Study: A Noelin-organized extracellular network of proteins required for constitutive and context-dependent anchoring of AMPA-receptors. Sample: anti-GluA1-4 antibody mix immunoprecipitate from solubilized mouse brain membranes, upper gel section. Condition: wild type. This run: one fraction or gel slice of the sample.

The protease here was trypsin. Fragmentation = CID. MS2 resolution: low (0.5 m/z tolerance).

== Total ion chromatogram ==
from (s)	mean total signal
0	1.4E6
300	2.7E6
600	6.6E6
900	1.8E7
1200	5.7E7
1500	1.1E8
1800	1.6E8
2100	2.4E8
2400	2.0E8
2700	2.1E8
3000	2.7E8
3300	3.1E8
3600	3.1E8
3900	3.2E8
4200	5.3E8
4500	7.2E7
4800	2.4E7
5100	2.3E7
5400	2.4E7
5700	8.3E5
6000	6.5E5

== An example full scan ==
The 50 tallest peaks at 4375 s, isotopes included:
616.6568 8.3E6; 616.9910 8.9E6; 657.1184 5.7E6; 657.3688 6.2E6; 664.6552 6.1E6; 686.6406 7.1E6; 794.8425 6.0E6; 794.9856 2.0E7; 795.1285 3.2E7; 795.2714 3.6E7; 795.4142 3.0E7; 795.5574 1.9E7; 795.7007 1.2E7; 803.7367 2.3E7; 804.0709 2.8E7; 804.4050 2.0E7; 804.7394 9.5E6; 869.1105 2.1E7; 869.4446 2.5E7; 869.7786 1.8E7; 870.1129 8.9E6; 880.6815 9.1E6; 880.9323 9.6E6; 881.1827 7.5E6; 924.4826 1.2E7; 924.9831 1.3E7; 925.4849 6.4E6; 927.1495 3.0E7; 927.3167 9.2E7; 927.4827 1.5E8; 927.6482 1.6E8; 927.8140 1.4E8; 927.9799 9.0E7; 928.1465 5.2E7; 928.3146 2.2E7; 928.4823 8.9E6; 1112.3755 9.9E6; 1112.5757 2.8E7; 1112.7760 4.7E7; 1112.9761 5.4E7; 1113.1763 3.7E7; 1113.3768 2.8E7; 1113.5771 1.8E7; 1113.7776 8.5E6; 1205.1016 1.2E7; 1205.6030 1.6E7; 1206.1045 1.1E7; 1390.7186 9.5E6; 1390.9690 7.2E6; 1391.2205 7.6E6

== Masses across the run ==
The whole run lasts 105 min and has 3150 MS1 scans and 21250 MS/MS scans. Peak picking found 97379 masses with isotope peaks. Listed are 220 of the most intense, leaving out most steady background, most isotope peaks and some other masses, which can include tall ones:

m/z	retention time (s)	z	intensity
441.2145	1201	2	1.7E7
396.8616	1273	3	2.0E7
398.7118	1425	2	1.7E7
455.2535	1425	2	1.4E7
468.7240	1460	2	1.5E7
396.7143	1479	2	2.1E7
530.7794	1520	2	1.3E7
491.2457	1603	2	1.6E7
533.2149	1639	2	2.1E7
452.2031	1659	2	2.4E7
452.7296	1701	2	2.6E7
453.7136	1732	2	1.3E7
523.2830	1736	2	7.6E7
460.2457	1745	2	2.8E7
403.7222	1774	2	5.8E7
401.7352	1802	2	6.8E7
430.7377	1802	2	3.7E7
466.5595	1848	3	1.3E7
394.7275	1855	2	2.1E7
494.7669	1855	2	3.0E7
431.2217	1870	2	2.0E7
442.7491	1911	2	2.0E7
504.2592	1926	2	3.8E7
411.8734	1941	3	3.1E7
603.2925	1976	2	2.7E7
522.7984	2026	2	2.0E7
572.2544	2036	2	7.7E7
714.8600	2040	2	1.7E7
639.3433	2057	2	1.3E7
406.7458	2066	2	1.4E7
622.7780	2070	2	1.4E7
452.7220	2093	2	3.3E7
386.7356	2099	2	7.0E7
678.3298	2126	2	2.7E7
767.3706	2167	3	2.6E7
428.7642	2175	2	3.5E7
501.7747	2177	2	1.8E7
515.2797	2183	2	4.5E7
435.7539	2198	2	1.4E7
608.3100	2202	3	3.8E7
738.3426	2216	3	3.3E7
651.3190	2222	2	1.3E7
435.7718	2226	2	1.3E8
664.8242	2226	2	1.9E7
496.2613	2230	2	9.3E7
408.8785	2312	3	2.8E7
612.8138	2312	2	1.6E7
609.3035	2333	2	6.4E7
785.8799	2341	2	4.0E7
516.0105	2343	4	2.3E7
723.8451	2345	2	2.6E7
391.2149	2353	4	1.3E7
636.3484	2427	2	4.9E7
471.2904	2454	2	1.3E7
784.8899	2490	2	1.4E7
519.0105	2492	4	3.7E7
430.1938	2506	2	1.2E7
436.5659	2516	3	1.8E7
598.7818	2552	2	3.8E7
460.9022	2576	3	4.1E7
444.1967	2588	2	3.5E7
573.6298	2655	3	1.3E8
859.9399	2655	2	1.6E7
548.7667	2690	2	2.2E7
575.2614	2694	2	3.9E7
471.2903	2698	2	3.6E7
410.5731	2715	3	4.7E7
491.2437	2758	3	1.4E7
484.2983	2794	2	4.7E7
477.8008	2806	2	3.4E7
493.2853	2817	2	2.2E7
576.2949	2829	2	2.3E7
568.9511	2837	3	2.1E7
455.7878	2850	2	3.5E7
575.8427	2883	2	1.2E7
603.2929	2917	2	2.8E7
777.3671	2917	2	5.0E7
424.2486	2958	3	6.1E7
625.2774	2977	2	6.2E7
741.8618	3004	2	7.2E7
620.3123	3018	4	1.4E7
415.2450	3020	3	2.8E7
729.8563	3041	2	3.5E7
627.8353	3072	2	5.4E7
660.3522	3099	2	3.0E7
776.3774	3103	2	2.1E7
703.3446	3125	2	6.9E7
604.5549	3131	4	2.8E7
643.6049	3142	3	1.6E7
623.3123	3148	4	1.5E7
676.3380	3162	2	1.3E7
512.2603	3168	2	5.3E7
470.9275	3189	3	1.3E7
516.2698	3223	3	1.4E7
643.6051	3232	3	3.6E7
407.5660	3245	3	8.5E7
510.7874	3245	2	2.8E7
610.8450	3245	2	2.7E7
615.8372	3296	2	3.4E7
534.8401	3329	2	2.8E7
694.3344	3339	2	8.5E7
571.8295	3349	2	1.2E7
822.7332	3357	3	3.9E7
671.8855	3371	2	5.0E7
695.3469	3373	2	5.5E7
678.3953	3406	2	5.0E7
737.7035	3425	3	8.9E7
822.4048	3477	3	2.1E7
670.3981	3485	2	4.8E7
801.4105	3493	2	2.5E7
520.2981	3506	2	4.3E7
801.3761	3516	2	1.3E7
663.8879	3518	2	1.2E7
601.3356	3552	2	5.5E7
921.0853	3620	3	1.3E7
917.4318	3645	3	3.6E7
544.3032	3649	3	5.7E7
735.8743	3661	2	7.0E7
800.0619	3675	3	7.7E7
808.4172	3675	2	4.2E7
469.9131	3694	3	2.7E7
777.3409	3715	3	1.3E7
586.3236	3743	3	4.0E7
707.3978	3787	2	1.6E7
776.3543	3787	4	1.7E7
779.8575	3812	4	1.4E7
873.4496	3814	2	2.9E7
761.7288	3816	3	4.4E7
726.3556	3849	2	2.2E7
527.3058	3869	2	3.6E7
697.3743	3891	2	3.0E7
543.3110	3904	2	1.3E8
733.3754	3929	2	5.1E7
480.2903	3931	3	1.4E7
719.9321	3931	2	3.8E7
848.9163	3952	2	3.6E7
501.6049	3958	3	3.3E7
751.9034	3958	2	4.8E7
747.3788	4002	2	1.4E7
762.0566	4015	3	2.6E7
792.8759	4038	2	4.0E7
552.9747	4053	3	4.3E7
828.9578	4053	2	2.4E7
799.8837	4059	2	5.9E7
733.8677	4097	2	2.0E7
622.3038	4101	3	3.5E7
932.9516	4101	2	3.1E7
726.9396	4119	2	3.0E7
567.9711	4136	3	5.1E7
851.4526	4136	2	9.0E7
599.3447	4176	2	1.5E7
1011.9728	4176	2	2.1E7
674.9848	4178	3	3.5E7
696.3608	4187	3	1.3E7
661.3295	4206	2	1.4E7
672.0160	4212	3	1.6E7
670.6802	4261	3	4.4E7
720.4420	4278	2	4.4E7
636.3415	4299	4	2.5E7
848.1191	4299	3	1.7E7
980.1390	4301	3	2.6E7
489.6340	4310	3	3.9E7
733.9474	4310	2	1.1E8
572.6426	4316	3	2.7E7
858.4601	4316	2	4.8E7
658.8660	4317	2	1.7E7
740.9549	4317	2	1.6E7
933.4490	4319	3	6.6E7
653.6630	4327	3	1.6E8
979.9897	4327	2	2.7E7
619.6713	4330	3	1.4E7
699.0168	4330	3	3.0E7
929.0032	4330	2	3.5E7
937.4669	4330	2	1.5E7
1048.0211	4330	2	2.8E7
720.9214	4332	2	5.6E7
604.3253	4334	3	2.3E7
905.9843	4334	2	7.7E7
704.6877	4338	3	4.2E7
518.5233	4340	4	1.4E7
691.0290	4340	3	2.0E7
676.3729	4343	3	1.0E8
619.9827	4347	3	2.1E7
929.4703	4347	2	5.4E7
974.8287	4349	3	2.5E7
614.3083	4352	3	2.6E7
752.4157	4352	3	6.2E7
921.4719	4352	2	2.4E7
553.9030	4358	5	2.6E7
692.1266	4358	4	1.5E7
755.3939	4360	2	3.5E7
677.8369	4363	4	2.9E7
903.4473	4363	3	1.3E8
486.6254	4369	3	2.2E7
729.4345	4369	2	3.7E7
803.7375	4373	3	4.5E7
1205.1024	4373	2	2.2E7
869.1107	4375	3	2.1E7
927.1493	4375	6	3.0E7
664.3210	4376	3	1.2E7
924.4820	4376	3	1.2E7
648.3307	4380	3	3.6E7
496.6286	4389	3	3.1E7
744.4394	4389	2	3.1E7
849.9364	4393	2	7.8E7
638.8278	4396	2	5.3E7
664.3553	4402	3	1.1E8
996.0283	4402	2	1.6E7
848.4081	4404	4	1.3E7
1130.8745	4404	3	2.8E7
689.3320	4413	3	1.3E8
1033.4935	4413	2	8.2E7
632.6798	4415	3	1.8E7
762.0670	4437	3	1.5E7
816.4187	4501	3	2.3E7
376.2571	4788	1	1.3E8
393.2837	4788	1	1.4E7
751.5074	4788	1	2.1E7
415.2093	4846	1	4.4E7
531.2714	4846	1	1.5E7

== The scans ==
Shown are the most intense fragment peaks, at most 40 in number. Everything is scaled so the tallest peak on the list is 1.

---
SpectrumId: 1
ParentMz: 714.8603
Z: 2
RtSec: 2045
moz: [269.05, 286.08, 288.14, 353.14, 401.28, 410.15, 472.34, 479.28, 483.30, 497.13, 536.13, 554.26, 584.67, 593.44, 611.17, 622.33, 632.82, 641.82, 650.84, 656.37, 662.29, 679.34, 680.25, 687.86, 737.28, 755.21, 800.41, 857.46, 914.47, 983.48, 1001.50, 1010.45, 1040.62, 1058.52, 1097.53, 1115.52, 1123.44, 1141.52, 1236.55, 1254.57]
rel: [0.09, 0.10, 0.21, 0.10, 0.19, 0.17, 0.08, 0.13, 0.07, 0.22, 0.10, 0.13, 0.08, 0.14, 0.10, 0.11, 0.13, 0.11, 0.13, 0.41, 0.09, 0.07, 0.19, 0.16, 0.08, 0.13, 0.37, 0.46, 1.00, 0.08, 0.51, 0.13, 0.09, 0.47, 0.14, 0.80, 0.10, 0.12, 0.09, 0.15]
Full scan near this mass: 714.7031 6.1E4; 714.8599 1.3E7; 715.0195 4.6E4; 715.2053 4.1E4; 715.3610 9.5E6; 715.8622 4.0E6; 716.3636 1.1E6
Peak annotations:
| m/z | ion |
|---|---|
| 286.08 | a5 |
| 288.14 | y2 |
| 353.14 | b6-H2O |
| 401.28 | y3 |
| 410.15 | b7-H2O |
| 472.34 | y4 |
| 497.13 | b8-H2O |
| 554.26 | b9-H2O |
| 611.17 | b10-H2O |
| 622.33 | y15++ |
| 641.82 | y16-H2O++ |
| 650.84 | y16++ |
| 656.37 | y6 |
| 679.34 | y17++ |
| 755.21 | b12-H2O |
| 800.41 | y8 |
| 857.46 | y9 |
| 914.47 | y10 |
| 983.48 | y11-H2O |
| 1001.50 | y11 |
| 1010.45 | b15-H2O |
| 1058.52 | y12 |
| 1097.53 | y13-H2O |
| 1115.52 | y13 |
| 1123.44 | b16-H2O |
| 1141.52 | b16 |
| 1236.55 | b17-H2O |
| 1254.57 | b17 |
Putative peptide: AGGGAGGSGGSGPSAILR - 0.99

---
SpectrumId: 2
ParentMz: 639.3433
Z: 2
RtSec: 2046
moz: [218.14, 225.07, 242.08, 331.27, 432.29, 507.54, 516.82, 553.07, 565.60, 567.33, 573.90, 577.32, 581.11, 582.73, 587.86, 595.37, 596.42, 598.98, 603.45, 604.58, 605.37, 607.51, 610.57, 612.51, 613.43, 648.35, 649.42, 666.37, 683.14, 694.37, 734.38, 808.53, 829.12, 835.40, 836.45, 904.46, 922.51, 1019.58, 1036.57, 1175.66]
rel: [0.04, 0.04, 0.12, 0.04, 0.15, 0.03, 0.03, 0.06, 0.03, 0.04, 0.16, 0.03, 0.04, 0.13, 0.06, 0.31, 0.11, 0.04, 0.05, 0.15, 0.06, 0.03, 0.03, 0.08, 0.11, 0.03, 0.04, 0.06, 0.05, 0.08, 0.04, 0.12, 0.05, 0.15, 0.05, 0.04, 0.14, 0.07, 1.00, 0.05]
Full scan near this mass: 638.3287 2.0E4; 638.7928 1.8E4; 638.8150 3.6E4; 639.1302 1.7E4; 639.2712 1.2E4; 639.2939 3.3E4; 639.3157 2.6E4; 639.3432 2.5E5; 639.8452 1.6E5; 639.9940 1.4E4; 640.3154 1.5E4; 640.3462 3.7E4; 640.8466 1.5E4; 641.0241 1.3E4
Peak annotations:
| m/z | ion |
|---|---|
| 218.14 | y2 |
| 225.07 | b2-NH3 |
| 242.08 | b2 |
| 331.27 | y3 |
| 432.29 | y4 |
| 567.33 | b5-NH3 |
| 573.90 | y10-H2O++ |
| 577.32 | y5-H2O |
| 582.73 | y10++ |
| 595.37 | y5 |
| 596.42 | y5 13C |
| 666.37 | b6-NH3 |
| 694.37 | y6 |
| 808.53 | y7 |
| 904.46 | y8-H2O |
| 922.51 | y8 |
| 1019.58 | y9-NH3 |
| 1036.57 | y9 |
Putative peptide: LQNNNVYTIAK - 0.99

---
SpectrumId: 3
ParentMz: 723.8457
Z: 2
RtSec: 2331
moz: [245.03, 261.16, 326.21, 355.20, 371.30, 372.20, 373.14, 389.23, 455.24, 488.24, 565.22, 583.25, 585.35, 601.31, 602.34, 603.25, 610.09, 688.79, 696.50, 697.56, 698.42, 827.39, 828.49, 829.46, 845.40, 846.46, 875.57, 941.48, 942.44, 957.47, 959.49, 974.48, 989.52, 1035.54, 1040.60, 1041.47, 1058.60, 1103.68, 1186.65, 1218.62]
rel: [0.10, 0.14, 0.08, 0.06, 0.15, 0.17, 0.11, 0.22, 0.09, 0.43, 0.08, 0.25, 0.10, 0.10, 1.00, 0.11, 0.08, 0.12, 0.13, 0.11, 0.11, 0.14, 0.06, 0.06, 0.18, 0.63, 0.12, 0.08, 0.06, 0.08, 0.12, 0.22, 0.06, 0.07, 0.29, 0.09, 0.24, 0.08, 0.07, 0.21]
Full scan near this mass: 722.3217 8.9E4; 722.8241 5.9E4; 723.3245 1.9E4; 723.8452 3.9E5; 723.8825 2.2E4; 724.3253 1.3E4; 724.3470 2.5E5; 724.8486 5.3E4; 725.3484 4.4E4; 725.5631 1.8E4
Peak annotations:
| m/z | ion |
|---|---|
| 261.16 | y2 |
| 326.21 | b3-H2O |
| 371.30 | y3-H2O |
| 372.20 | y3-NH3 |
| 389.23 | y3 |
| 455.24 | b4-H2O |
| 488.24 | y4 |
| 583.25 | b5-H2O |
| 585.35 | y5-NH3 |
| 601.31 | b5 |
| 602.34 | y5 |
| 603.25 | y5 13C |
| 610.09 | y10++ |
| 698.42 | y6-NH3 |
| 827.39 | b7-H2O |
| 829.46 | y7-NH3 |
| 845.40 | b7 |
| 846.46 | y7 |
| 941.48 | b8-H2O |
| 957.47 | y8-NH3 |
| 959.49 | b8 |
| 974.48 | y8 |
| 1058.60 | b9 |
| 1103.68 | y9 |
| 1186.65 | b10 |
| 1218.62 | y10 |
Putative peptide: EVDEQMLNVQNK - 0.99

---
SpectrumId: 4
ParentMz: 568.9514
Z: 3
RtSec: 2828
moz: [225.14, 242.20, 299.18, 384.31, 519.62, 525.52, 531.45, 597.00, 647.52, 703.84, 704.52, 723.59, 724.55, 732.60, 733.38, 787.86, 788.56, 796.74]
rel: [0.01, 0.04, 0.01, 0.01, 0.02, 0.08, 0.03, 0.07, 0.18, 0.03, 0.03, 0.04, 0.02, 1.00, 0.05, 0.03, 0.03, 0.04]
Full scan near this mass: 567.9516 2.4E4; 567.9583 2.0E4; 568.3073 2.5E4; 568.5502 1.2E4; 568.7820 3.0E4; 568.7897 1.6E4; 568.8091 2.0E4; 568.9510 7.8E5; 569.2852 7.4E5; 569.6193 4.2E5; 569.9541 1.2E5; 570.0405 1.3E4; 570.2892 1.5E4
Peak annotations:
| m/z | ion |
|---|---|
| 242.20 | b2 |
| 299.18 | b3 |
| 531.45 | y14+++ |
| 597.00 | y10++ |
| 647.52 | y11++ or y5 |
| 703.84 | y12++ |
| 723.59 | y13-H2O++ |
| 732.60 | y13++ |
| 796.74 | y14++ |
Putative peptide: IQGLTGNVQFDHYGR - 0.90

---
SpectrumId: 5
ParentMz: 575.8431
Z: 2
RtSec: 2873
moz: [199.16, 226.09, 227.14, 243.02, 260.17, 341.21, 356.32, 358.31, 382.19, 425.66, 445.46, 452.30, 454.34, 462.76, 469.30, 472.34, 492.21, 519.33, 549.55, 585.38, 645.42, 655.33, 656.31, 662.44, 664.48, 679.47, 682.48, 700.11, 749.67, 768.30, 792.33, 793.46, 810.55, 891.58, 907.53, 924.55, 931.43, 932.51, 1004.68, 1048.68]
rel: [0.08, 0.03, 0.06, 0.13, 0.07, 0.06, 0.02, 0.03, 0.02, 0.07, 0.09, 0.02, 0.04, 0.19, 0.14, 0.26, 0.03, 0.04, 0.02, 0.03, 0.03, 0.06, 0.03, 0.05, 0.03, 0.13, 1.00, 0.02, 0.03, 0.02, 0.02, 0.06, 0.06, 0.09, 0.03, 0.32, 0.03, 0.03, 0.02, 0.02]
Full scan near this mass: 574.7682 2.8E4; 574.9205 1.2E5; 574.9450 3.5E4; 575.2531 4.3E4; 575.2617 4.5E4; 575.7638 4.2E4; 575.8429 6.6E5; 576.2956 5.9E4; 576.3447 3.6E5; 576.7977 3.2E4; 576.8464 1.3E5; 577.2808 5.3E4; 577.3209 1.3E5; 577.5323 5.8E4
Peak annotations:
| m/z | ion |
|---|---|
| 199.16 | a2 |
| 227.14 | b2 |
| 260.17 | y2 |
| 341.21 | b3 |
| 358.31 | y3-NH3 |
| 452.30 | b4-NH3 |
| 454.34 | y4-H2O |
| 462.76 | y8++ |
| 469.30 | b4 |
| 472.34 | y4 |
| 519.33 | y9++ |
| 585.38 | y5 |
| 662.44 | b6-NH3 |
| 664.48 | y6-H2O |
| 679.47 | b6 |
| 682.48 | y6 |
| 793.46 | y7-NH3 |
| 810.55 | y7 |
| 891.58 | b8 |
| 907.53 | y8-NH3 |
| 924.55 | y8 |
| 1004.68 | b9 |
Putative peptide: LINQPLPDLK - 0.99

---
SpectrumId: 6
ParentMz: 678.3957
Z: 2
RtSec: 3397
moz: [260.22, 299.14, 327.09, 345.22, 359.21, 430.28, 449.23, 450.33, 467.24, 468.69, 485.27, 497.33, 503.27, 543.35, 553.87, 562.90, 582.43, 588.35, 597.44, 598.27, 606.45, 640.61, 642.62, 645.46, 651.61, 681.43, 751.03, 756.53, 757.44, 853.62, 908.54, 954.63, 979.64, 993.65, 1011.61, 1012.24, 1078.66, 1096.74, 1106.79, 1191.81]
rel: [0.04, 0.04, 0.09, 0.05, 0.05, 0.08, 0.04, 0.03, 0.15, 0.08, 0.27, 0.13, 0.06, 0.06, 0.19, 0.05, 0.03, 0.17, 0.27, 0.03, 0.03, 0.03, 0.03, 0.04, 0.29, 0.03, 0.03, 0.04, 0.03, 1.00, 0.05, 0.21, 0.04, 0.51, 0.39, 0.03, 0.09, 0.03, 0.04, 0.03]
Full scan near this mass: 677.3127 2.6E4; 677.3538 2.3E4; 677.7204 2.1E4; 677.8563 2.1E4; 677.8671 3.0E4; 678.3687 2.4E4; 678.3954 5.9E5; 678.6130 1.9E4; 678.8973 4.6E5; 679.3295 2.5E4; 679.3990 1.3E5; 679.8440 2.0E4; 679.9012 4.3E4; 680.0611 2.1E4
Peak annotations:
| m/z | ion |
|---|---|
| 260.22 | y2 |
| 327.09 | b4-H2O |
| 345.22 | b4 |
| 359.21 | y3 |
| 430.28 | y4 |
| 485.27 | b6-H2O |
| 497.33 | y10-H2O++ |
| 503.27 | b6 |
| 543.35 | y5 |
| 553.87 | y11-H2O++ |
| 562.90 | y11++ |
| 582.43 | b7-H2O |
| 597.44 | y12-H2O++ |
| 606.45 | y12++ |
| 681.43 | b8-H2O |
| 756.53 | y7 |
| 853.62 | y8 |
| 908.54 | b10-H2O |
| 954.63 | y9 |
| 979.64 | b11-H2O |
| 993.65 | y10-H2O |
| 1011.61 | y10 |
| 1078.66 | b12-H2O |
| 1096.74 | b12 |
| 1106.79 | y11-H2O |
| 1191.81 | b13-H2O |
Putative peptide: GSSLGTPVNLAVLK - 0.99

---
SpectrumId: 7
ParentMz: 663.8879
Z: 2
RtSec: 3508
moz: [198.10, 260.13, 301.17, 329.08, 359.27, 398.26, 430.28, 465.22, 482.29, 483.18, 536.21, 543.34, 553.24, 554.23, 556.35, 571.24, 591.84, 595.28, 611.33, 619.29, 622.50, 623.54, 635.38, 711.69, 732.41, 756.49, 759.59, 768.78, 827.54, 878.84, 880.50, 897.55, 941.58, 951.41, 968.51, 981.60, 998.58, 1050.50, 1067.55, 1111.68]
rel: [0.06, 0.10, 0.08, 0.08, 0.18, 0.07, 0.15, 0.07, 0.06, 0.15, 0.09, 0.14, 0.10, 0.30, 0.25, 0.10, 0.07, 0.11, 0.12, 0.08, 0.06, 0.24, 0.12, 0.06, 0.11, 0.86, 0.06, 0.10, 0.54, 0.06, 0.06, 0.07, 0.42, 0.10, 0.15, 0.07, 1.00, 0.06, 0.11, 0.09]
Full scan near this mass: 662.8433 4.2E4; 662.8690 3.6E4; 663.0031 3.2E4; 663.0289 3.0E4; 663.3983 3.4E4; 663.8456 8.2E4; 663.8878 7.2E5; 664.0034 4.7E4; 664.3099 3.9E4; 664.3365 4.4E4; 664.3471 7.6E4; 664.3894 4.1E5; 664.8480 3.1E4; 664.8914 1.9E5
Peak annotations:
| m/z | ion |
|---|---|
| 198.10 | b3-H2O |
| 260.13 | y2 |
| 301.17 | a4 |
| 329.08 | b4 |
| 359.27 | y3 |
| 430.28 | y4 |
| 482.29 | b6-H2O |
| 483.18 | b6-NH3 |
| 543.34 | y5 |
| 553.24 | b7-H2O |
| 554.23 | b7-NH3 |
| 556.35 | y11++ |
| 571.24 | b7 |
| 591.84 | y12++ |
| 635.38 | y13++ |
| 756.49 | y7 |
| 827.54 | y8 |
| 880.50 | b10-NH3 |
| 897.55 | b10 |
| 941.58 | y9 |
| 951.41 | b11-NH3 |
| 968.51 | b11 |
| 981.60 | y10-NH3 |
| 998.58 | y10 |
| 1050.50 | b12-NH3 |
| 1067.55 | b12 |
| 1111.68 | y11 |
Putative peptide: GSALGNAVNLAVLK - 0.99

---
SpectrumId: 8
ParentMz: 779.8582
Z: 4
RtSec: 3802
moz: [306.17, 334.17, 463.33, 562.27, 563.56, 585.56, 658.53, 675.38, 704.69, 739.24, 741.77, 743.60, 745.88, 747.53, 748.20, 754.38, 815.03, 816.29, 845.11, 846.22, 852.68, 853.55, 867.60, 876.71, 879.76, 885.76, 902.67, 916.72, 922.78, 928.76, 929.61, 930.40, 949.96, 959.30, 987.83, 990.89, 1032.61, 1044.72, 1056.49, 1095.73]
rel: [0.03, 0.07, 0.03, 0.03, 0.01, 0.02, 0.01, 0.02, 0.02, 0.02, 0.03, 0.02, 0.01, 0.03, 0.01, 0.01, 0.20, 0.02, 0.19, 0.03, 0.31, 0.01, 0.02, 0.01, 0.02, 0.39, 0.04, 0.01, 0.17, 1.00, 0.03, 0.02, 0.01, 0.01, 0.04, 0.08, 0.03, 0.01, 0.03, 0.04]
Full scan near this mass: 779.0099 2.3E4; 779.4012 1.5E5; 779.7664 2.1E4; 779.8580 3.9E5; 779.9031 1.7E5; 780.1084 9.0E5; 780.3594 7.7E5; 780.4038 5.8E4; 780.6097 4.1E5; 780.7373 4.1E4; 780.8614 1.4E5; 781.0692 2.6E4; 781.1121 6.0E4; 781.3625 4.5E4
Peak annotations:
| m/z | ion |
|---|---|
| 306.17 | a2 |
| 334.17 | b2 |
| 463.33 | b3 |
| 562.27 | b4 |
| 675.38 | b5 |
| 815.03 | y22+++ |
| 845.11 | y15++ |
| 852.68 | y23+++ |
| 885.76 | y24+++ |
| 902.67 | y16++ |
| 922.78 | y25-H2O+++ or y25-NH3+++ |
| 928.76 | y25+++ |
| 987.83 | y18++ |
| 990.89 | y26+++ |
| 1032.61 | y9 |
| 1056.49 | y19++ |
Putative peptide: FWEVISDEHGIDPTGTYHGDSDLQLER - 0.99

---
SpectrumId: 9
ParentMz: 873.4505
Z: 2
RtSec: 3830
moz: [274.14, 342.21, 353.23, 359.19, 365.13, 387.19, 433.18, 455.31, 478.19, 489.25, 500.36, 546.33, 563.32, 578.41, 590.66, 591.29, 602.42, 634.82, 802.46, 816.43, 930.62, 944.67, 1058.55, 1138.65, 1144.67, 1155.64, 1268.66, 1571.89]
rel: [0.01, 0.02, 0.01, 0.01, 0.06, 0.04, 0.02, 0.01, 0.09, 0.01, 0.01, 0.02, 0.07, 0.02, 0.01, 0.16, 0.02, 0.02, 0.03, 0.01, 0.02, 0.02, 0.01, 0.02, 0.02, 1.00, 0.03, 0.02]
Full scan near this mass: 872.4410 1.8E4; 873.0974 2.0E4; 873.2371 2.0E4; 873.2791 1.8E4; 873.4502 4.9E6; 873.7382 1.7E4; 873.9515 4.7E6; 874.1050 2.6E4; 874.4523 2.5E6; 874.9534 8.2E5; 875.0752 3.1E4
Peak annotations:
| m/z | ion |
|---|---|
| 359.19 | y3 |
| 365.13 | b3 |
| 478.19 | b4 |
| 563.32 | a5 |
| 578.41 | y10++ |
| 591.29 | b5 |
| 602.42 | y5 |
| 802.46 | y7 |
| 816.43 | b7 |
| 930.62 | y8 |
| 1144.67 | b10 |
| 1155.64 | y10 |
| 1268.66 | y11 |
| 1571.89 | b14 |
Putative peptide: GFC(+57.02)LIPQQSINEAIR - 0.99

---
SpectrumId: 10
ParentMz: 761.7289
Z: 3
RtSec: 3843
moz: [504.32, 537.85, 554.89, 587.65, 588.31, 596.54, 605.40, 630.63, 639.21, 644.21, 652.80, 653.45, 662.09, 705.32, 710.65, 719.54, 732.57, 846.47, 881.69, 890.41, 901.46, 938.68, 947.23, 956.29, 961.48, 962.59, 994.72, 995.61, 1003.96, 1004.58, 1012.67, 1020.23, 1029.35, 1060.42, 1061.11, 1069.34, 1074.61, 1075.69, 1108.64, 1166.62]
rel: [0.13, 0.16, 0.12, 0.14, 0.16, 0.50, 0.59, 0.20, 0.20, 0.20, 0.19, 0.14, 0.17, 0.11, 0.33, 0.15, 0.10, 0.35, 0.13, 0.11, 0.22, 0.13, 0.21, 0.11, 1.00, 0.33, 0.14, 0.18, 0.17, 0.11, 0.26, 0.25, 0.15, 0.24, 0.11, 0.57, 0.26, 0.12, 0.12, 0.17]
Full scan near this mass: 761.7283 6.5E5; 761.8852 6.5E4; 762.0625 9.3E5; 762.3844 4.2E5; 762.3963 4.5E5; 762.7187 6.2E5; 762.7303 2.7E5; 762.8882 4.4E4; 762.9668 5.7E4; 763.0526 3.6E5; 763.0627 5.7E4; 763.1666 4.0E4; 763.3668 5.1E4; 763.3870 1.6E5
Peak annotations:
| m/z | ion |
|---|---|
| 504.32 | y4 |
| 537.85 | y9++ |
| 554.89 | b10++ |
| 588.31 | y10++ |
| 596.54 | b11-H2O++ |
| 605.40 | b11++ |
| 652.80 | b12-H2O++ or y17+++ |
| 662.09 | b12++ |
| 719.54 | b13++ |
| 732.57 | y6 |
| 846.47 | y7 |
| 890.41 | b16++ |
| 956.29 | b17++ |
| 961.48 | y8 |
| 962.59 | y8 13C |
| 1012.67 | b18++ |
| 1029.35 | y18++ |
| 1069.34 | b19++ |
| 1074.61 | y9 |
| 1075.69 | y9 13C |
| 1108.64 | b10 |
Putative peptide: IITHPNFNGNTLDNDIMLIK - 0.99

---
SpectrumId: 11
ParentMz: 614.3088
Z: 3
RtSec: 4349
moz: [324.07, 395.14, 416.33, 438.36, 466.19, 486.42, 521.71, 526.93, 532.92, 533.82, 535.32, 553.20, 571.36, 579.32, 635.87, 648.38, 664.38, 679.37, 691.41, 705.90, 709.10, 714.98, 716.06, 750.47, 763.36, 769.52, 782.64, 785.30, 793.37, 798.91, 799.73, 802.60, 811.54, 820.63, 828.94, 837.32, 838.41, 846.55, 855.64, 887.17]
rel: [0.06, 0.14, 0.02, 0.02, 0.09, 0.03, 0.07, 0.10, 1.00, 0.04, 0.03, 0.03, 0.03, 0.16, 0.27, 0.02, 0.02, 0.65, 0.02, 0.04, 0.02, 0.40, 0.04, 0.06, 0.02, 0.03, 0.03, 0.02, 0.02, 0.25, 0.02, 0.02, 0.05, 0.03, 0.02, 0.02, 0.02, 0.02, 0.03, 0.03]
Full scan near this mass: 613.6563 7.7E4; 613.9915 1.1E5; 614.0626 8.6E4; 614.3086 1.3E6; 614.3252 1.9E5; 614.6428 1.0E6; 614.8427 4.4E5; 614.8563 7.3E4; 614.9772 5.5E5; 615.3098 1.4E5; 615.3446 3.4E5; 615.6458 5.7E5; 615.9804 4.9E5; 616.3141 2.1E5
Peak annotations:
| m/z | ion |
|---|---|
| 324.07 | b3-H2O |
| 395.14 | b4-H2O |
| 466.19 | b5-H2O |
| 486.42 | y9++ |
| 521.71 | y10++ |
| 532.92 | y16+++ |
| 579.32 | y11++ |
| 635.87 | y12++ |
| 679.37 | y13++ |
| 714.98 | y14++ |
| 750.47 | y15++ |
| 798.91 | y16++ |
Putative peptide: EDPAASLDAYAHALLAGR - 0.99

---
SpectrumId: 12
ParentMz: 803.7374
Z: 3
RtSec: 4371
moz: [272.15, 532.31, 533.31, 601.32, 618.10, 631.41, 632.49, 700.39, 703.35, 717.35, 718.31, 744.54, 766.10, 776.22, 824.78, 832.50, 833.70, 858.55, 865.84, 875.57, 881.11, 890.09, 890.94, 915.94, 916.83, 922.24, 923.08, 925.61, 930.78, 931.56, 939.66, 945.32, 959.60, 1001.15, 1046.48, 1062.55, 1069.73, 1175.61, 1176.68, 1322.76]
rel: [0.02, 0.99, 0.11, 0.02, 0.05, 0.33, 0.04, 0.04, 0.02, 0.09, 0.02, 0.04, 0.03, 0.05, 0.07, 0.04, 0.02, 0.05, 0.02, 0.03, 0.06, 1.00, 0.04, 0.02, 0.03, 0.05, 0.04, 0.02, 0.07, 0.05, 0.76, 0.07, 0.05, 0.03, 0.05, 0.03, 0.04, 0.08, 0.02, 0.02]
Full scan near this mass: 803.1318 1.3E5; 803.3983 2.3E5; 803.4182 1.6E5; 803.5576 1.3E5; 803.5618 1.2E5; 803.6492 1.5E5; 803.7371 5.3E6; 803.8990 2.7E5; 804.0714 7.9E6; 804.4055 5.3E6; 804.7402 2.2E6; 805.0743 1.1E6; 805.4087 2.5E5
Peak annotations:
| m/z | ion |
|---|---|
| 272.15 | y2 |
| 532.31 | y4 |
| 533.31 | y4 13C |
| 601.32 | b6-NH3 |
| 618.10 | y10++ |
| 631.41 | y5 |
| 632.49 | y5 13C |
| 700.39 | b7-NH3 |
| 717.35 | b7 |
| 718.31 | b7 13C |
| 744.54 | y6 |
| 832.50 | b8 |
| 858.55 | y7 |
| 881.11 | b16-H2O++ |
| 890.09 | b16++ |
| 939.66 | b17++ |
| 959.60 | y8 |
| 1001.15 | y17-H2O++ |
| 1046.48 | b10 |
| 1175.61 | b11 |
| 1176.68 | b11 13C |
| 1322.76 | b12 |
Putative peptide: FDGALNVDLTEFQTNLVPYPR - 0.99

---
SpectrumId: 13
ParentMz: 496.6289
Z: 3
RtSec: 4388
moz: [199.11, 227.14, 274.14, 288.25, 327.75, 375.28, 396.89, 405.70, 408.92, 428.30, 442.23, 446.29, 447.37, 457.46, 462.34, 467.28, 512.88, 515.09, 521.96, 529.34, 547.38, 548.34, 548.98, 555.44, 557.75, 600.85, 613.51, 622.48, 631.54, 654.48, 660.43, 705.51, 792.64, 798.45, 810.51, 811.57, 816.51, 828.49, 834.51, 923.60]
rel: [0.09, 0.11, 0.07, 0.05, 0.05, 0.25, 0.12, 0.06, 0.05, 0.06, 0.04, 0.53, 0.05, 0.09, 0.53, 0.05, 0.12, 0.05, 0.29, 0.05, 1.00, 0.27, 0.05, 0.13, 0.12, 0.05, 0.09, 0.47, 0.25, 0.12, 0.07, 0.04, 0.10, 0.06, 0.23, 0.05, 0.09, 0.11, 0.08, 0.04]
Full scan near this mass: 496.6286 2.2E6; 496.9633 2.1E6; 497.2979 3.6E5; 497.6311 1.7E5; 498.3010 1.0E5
Peak annotations:
| m/z | ion |
|---|---|
| 227.14 | b2 |
| 274.14 | y5++ |
| 288.25 | y2 |
| 375.28 | y3 |
| 405.70 | b8-H2O++ |
| 408.92 | y8-H2O++ |
| 428.30 | y4-H2O |
| 442.23 | b4 |
| 446.29 | y4 |
| 447.37 | y4 13C |
| 462.34 | b9-H2O++ |
| 467.28 | y9++ |
| 512.88 | b10-H2O++ |
| 521.96 | b10++ |
| 529.34 | y5-H2O |
| 547.38 | y5 |
| 548.34 | y5 13C |
| 555.44 | b5 |
| 557.75 | b11++ |
| 600.85 | b12++ |
| 622.48 | y12-H2O++ |
| 631.54 | y12++ |
| 654.48 | b6 |
| 660.43 | y6 |
| 810.51 | b8-H2O |
| 811.57 | b8-H2O 13C |
| 816.51 | y8-H2O |
| 828.49 | b8 |
| 834.51 | y8 |
| 923.60 | b9-H2O |
Putative peptide: LISQIVSSITASLR - 0.99

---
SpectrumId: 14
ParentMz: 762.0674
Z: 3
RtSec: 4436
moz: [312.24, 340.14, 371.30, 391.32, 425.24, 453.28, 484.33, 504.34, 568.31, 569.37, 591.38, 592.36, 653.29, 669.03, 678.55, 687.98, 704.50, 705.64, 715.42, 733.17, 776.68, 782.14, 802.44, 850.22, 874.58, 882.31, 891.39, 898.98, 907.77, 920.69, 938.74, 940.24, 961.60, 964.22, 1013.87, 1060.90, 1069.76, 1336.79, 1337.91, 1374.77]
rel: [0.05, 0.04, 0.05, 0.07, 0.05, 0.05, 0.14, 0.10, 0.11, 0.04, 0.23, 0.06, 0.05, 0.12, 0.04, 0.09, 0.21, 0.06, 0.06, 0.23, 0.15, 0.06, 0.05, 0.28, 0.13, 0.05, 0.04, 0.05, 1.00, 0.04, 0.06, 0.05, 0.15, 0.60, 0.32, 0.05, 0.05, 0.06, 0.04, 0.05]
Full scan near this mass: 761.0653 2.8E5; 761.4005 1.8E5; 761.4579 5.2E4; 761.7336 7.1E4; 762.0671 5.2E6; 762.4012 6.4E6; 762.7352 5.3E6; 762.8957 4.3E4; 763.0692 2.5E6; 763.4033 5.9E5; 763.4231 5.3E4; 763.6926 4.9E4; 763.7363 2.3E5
Peak annotations:
| m/z | ion |
|---|---|
| 340.14 | b3-H2O |
| 391.32 | y3 |
| 453.28 | b4-H2O |
| 504.34 | y4 |
| 568.31 | b5-H2O |
| 569.37 | b5-H2O 13C |
| 591.38 | y5 |
| 592.36 | y5 13C |
| 669.03 | y12++ |
| 704.50 | y6 |
| 705.64 | y6 13C |
| 715.42 | b6-H2O |
| 733.17 | y13++ |
| 776.68 | y14++ |
| 802.44 | b7-H2O |
| 850.22 | y15++ |
| 874.58 | y8 |
| 907.77 | y16++ |
| 961.60 | y9 |
| 964.22 | y17++ |
| 1013.87 | y18++ |
| 1336.79 | y12 |
| 1337.91 | y12 13C |
Putative peptide: EEVIDFSKPFMSLGISIMIK - 0.99

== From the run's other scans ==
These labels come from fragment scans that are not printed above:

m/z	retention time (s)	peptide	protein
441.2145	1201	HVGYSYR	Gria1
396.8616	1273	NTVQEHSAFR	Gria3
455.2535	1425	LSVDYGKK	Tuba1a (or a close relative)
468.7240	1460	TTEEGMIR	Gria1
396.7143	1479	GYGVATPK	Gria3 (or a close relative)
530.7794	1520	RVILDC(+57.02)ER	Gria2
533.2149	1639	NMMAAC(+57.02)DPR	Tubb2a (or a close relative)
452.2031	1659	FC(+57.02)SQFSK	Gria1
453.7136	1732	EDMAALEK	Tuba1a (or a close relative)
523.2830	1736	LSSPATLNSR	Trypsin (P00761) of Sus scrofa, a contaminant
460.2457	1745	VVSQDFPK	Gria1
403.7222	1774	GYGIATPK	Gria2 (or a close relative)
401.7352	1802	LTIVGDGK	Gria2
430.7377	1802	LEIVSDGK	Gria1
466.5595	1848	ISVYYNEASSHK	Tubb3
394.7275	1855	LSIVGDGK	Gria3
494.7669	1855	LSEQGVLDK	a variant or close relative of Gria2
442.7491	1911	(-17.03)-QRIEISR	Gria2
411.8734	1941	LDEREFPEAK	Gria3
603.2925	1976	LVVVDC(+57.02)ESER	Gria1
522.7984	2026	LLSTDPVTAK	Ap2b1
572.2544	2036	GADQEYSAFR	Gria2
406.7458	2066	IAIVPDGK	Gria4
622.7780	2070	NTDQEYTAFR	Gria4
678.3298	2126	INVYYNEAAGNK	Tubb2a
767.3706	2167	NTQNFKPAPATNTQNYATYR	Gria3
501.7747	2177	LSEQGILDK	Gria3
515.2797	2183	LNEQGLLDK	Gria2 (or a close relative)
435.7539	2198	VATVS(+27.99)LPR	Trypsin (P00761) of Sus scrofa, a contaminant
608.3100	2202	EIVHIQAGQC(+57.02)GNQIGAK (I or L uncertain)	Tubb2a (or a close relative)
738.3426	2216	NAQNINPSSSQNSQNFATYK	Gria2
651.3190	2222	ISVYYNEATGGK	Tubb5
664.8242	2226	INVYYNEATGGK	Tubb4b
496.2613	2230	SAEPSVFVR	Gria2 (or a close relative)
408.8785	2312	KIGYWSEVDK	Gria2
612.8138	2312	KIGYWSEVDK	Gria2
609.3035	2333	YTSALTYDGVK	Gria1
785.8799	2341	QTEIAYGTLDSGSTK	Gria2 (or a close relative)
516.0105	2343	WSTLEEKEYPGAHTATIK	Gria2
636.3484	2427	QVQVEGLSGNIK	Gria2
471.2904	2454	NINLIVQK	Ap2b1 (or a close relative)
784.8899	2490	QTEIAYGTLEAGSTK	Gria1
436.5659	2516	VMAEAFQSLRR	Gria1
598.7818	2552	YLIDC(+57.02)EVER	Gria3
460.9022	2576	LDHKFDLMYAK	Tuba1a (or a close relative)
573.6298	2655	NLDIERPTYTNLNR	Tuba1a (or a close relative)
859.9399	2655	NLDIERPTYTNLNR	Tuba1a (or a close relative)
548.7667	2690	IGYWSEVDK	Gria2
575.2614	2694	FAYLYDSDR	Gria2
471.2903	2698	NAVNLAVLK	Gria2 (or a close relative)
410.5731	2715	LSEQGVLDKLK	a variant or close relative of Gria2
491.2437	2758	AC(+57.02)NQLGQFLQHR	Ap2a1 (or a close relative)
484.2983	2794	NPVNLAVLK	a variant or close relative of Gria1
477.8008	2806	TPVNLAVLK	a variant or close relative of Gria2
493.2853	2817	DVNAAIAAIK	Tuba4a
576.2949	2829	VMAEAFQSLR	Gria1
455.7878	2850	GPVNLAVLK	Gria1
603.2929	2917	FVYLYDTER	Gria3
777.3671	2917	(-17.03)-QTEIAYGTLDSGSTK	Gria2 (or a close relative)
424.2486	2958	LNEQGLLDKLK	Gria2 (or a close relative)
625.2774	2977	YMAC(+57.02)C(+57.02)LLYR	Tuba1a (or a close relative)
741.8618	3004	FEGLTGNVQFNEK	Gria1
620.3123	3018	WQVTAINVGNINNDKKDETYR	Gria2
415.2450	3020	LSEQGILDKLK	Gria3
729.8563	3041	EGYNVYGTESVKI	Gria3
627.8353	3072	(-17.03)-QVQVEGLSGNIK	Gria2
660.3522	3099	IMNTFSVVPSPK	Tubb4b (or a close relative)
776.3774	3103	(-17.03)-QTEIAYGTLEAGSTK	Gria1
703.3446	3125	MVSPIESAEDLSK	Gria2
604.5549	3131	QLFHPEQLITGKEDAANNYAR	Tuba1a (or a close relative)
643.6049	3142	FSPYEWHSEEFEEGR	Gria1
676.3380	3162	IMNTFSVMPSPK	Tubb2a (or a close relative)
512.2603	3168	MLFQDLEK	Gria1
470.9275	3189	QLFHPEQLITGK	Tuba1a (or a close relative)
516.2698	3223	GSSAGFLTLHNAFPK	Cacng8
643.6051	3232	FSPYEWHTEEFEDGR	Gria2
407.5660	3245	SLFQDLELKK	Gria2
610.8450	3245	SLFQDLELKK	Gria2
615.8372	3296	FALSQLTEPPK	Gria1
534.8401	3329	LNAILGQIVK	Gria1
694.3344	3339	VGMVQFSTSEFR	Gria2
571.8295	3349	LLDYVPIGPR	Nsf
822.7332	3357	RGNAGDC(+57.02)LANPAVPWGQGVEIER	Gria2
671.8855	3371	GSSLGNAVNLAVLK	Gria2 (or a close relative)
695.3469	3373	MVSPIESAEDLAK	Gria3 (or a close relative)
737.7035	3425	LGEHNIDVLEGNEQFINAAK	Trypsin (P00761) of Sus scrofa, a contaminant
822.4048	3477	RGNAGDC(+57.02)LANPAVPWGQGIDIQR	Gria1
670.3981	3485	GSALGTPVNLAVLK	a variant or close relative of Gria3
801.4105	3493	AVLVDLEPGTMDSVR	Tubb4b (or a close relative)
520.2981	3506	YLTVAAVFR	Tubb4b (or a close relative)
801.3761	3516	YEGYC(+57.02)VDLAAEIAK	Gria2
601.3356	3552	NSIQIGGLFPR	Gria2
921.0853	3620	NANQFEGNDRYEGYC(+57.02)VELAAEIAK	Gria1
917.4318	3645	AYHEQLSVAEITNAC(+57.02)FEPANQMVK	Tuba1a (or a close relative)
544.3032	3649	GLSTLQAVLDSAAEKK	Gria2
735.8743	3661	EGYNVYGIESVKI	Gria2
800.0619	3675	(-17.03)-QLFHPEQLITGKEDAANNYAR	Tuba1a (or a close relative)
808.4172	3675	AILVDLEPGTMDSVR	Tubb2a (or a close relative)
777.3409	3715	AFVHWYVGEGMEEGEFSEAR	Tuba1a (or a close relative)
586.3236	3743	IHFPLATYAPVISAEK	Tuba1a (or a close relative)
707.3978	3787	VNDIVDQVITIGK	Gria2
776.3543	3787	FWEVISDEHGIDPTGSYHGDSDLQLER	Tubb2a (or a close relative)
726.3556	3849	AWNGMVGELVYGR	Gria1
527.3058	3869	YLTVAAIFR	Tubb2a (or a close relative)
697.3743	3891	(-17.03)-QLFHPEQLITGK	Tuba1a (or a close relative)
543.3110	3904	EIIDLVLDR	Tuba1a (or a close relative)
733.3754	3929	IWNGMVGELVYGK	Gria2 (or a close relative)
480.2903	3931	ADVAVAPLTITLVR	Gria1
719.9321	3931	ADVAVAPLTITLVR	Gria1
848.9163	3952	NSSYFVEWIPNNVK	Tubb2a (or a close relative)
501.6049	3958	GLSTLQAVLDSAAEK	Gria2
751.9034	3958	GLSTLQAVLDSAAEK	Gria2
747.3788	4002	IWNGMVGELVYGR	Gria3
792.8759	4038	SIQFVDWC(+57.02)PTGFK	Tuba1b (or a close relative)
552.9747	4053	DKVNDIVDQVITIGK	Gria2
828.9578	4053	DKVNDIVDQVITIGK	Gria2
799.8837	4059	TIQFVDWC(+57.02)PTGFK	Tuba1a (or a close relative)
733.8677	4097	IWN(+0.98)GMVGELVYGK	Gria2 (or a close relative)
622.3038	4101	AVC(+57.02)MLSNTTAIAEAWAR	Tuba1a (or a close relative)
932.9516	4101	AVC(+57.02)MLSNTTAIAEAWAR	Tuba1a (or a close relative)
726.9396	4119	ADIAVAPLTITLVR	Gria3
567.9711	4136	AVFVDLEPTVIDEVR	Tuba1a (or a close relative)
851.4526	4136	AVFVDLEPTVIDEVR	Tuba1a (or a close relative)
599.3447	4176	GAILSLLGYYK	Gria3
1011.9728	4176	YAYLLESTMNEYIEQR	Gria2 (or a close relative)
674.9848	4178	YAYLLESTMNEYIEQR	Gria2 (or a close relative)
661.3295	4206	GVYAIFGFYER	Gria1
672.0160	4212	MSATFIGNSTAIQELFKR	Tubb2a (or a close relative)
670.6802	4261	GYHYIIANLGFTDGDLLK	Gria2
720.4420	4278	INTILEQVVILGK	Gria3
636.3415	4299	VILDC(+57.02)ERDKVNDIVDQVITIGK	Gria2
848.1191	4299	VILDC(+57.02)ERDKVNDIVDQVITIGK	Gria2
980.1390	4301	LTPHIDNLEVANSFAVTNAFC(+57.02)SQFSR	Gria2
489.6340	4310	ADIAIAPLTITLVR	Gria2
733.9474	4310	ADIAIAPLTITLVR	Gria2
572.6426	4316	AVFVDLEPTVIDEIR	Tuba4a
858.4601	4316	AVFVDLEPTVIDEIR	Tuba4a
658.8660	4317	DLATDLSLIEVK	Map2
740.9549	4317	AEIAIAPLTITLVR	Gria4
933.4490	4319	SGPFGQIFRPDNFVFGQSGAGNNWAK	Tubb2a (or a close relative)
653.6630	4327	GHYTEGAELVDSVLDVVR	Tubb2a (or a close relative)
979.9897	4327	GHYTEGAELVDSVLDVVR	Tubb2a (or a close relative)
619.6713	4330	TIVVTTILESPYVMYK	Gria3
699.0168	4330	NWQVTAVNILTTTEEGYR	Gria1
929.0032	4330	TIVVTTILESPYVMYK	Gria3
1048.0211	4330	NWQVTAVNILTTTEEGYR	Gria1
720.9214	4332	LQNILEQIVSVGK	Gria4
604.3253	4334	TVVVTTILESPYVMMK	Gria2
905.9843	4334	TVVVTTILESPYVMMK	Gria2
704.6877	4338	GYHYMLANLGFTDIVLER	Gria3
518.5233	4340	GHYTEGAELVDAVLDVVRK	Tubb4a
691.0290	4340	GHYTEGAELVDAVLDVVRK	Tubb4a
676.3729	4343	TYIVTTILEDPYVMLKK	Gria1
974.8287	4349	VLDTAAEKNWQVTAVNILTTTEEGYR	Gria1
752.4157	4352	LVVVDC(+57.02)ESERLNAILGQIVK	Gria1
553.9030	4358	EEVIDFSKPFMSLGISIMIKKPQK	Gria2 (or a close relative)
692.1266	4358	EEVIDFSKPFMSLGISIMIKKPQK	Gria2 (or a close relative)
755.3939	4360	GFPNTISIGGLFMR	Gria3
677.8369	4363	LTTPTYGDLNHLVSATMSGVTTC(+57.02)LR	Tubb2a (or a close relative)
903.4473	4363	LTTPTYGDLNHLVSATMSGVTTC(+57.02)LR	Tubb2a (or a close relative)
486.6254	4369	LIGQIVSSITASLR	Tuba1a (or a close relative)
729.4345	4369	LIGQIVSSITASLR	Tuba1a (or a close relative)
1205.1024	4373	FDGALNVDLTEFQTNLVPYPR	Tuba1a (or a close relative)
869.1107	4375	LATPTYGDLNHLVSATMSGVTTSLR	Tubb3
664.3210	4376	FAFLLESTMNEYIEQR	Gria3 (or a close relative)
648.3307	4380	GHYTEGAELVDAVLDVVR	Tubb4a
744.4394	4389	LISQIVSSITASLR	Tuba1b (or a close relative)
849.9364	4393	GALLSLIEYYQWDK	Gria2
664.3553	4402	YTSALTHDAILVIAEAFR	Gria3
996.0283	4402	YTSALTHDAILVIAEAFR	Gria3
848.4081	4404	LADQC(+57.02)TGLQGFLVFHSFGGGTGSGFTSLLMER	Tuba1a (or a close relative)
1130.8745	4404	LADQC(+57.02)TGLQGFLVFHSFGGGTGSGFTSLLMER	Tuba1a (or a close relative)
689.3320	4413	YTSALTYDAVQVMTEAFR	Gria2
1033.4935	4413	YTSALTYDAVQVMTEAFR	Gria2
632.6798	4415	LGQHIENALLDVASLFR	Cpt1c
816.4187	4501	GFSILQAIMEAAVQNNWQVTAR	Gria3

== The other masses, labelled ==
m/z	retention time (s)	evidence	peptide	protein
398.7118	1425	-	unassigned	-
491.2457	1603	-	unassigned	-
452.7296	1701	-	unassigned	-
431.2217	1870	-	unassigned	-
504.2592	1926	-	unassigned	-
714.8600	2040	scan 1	AGGGAGGSGGSGPSAILR	Cacng8
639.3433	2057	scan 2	LQNNNVYTIAK	Ap2b1
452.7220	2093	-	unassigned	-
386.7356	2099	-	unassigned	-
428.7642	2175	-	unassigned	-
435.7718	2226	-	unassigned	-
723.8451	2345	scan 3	EVDEQMLNVQNK	Tubb2a (or a close relative)
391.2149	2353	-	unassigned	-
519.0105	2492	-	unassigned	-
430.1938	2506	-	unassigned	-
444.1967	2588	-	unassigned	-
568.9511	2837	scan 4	IQGLTGNVQFDHYGR	Gria4
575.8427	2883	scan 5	LINQPLPDLK	Map2
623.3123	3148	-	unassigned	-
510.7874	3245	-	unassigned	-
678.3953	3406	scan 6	GSSLGTPVNLAVLK	Gria2
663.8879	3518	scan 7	GSALGNAVNLAVLK	a variant or close relative of Gria3
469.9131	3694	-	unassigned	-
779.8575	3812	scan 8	FWEVISDEHGIDPTGTYHGDSDLQLER	Tubb4b (or a close relative)
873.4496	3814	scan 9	GFC(+57.02)LIPQQSINEAIR	Gria1
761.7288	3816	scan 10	IITHPNFNGNTLDNDIMLIK	Trypsin (P00761) of Sus scrofa, a contaminant
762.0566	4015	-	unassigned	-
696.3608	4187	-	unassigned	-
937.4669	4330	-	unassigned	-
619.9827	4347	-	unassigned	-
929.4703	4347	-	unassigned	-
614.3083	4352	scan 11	EDPAASLDAYAHALLAGR	Cpt1c
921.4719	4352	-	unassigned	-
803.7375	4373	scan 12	FDGALNVDLTEFQTNLVPYPR	Tuba1a (or a close relative)
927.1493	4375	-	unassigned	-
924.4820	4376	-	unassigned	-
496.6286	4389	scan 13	LISQIVSSITASLR	Tuba1b (or a close relative)
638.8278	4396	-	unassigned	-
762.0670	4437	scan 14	EEVIDFSKPFMSLGISIMIK	Gria2 (or a close relative)
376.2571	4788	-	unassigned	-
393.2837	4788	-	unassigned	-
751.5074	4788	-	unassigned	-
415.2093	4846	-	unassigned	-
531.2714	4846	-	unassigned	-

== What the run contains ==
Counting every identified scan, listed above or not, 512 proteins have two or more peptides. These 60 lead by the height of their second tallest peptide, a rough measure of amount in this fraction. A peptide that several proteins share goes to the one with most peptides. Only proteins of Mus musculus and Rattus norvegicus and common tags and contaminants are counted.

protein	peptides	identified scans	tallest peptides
Tubulin alpha-1A chain (Tuba1a, P68369) (or a close relative)	64	550	1.3E8 1.3E8 1.2E8
Tubulin beta-2A chain (Tubb2a, Q7TMM9)	54	378	1.6E8 1.3E8 8.0E7
Glutamate receptor 2 (Gria2, P23819)	145	820	1.3E8 1.1E8 9.3E7
Trypsin (P00761, Sus scrofa), a common contaminant	18	104	1.6E8 8.9E7 7.6E7
Glutamate receptor 1 (Gria1, P23818)	60	264	1.0E8 7.2E7 6.4E7
Glutamate receptor 3 (Gria3, Q9Z2W9)	74	322	1.1E8 5.5E7 4.8E7
Tubulin alpha-1B chain (Tuba1b, P05213) (or a close relative)	4	24	4.0E7 3.1E7 3.7E6
Tubulin beta-4B chain (Tubb4b, P68372)	12	86	4.3E7 3.0E7 2.5E7
Tubulin alpha-4A chain (Tuba4a, P68368)	9	18	4.8E7 2.7E7 2.2E7
Glutamate receptor 4 (Gria4, Q9Z2W8)	41	96	5.6E7 2.1E7 1.6E7
Tubulin beta-4A chain (Tubb4a, Q9D6F9)	7	22	3.6E7 2.0E7 1.1E7
Palmitoyl thioesterase CPT1C (Cpt1c, Q8BGD5)	36	78	2.6E7 1.8E7 1.1E7
Tubulin beta-3 chain (Tubb3, Q9ERD7)	18	42	2.1E7 1.8E7 1.3E7
Voltage-dependent calcium channel gamma-8 subunit (Cacng8, Q8VHW2)	13	58	1.7E7 1.4E7 1.1E7
AP-2 complex subunit beta (Ap2b1, Q9DBG3)	76	147	2.0E7 1.3E7 1.3E7
Microtubule-associated protein 2 (Map2, P20357)	116	224	1.7E7 1.2E7 9.8E6
Vesicle-fusing ATPase (Nsf, P46460)	66	127	1.2E7 1.2E7 1.2E7
AP-2 complex subunit alpha-1 (Ap2a1, P17426)	64	124	1.4E7 1.1E7 1.0E7
Spectrin alpha chain, non-erythrocytic 1 (Sptan1, P16546)	174	249	1.2E7 9.3E6 7.9E6
Sarcoplasmic/endoplasmic reticulum calcium ATPase 2 (Atp2a2, O55143)	54	90	1.1E7 8.6E6 8.2E6
Tubulin beta-5 chain (Tubb5, P99024)	5	13	1.3E7 8.6E6 7.7E6
Heat shock cognate 71 kDa protein (Hspa8, P63017)	32	61	8.1E6 7.6E6 7.4E6
AP-2 complex subunit alpha-2 (Ap2a2, P17427)	43	79	7.0E6 7.0E6 6.5E6
Calcium/calmodulin-dependent protein kinase type II subunit beta (Camk2b, P28652)	25	39	8.2E6 6.4E6 4.0E6
2-oxoglutarate dehydrogenase complex component E1 (Ogdh, Q60597)	66	107	9.2E6 6.1E6 5.7E6
Solute carrier family 12 member 5 (Slc12a5, Q91V14)	35	47	7.6E6 5.6E6 3.0E6
ATP-dependent 6-phosphofructokinase, muscle type (Pfkm, P47857)	32	56	5.5E6 5.3E6 4.2E6
Endoplasmic reticulum chaperone BiP (Hspa5, P20029)	42	70	1.0E7 5.1E6 4.8E6
Spectrin beta chain, non-erythrocytic 1 (Sptbn1, Q62261)	147	201	7.1E6 5.0E6 4.0E6
Calcium/calmodulin-dependent protein kinase type II subunit alpha (Camk2a, P11798)	9	13	7.3E6 4.1E6 2.3E6
Dihydrolipoyl dehydrogenase, mitochondrial (Dld, O08749)	19	30	4.7E6 3.9E6 3.8E6
Sodium/potassium-transporting ATPase subunit alpha-3 (Atp1a3, Q6PIC6)	45	63	4.8E6 3.7E6 3.5E6
Excitatory amino acid transporter 2 (Slc1a2, P43006)	14	23	4.1E6 3.7E6 2.5E6
Ubiquitin-ribosomal protein eS31 fusion protein (Rps27a, P62983) (or a close relative)	4	9	7.2E6 3.7E6 6.0E5
Electrogenic sodium bicarbonate cotransporter 1 (Slc4a4, O88343)	32	44	6.7E6 3.5E6 3.4E6
Keratin, type II cytoskeletal 1 (KRT1, P04264, Homo sapiens), a common contaminant	33	42	1.2E7 3.5E6 3.4E6
2-oxoglutarate dehydrogenase-like, mitochondrial (Ogdhl, B2RXT3)	44	58	3.6E6 3.4E6 2.9E6
Protein TANC2 (Tanc2, A2A690)	55	66	4.8E6 2.9E6 1.5E6
Pyruvate carboxylase, mitochondrial (Pc, Q05920)	46	61	3.6E6 2.9E6 2.0E6
Isoform 3 of Glutamate receptor 4 (Gria4, P19493-3, Rattus norvegicus)	3	4	4.0E6 2.8E6 1.5E5
Ankyrin-2 (Ank2, Q8C8R3)	90	96	3.8E6 2.7E6 1.6E6
Protein Aster-B (Gramd1b, Q80TI0)	29	35	2.8E6 2.7E6 2.3E6
Excitatory amino acid transporter 1 (Slc1a3, P56564)	7	11	4.8E6 2.7E6 3.3E5
Unconventional myosin-Va (Myo5a, Q99104)	72	85	2.8E6 2.6E6 1.9E6
SRC kinase signaling inhibitor 1 (Srcin1, Q9QWI6)	60	70	3.2E6 2.6E6 2.1E6
Serine/threonine-protein kinase DCLK1 (Dclk1, Q9JLM8)	25	29	2.7E6 2.6E6 2.0E6
Keratin, type I cytoskeletal 10 (KRT10, P13645, Homo sapiens), a common contaminant	23	29	2.7E6 2.6E6 2.4E6
Synapsin-2 (Syn2, Q64332)	16	22	4.7E6 2.6E6 2.1E6
Immunoglobulin heavy constant gamma 2B (Ighg2b, P01867)	10	19	5.8E6 2.6E6 1.4E6
GTPase-activating protein and VPS9 domain-containing protein 1 (Gapvd1, Q6PAR5)	50	62	2.6E6 2.5E6 2.2E6
Protein shisa-9 (Shisa9, Q9CZN4)	14	21	3.3E6 2.5E6 2.0E6
Disks large homolog 4 (Dlg4, Q62108)	33	45	2.6E6 2.4E6 2.2E6
Alpha-internexin (Ina, P46660)	28	31	3.9E6 2.4E6 1.6E6
Phosphatidylinositol-3-phosphatase SAC1 (Sacm1l, Q9EP69)	28	40	3.0E6 2.3E6 2.2E6
Protocadherin 1 (Pcdh1, Q8CFX3)	18	22	2.6E6 2.3E6 1.5E6
MAb 31C6 heavy chain (HC, A0A0B6VMB2)	8	11	2.4E6 2.3E6 8.6E5
Dynactin subunit 1 (Dctn1, O08788)	58	74	3.7E6 2.2E6 2.0E6
Adenylate cyclase type 8 (Adcy8, P97490)	48	66	2.9E6 2.2E6 2.1E6
Neurofilament light polypeptide (Nefl, P08551)	22	28	4.5E6 2.2E6 2.1E6
Adenylate kinase isoenzyme 5 (Ak5, Q920P5)	18	24	3.5E6 2.1E6 2.1E6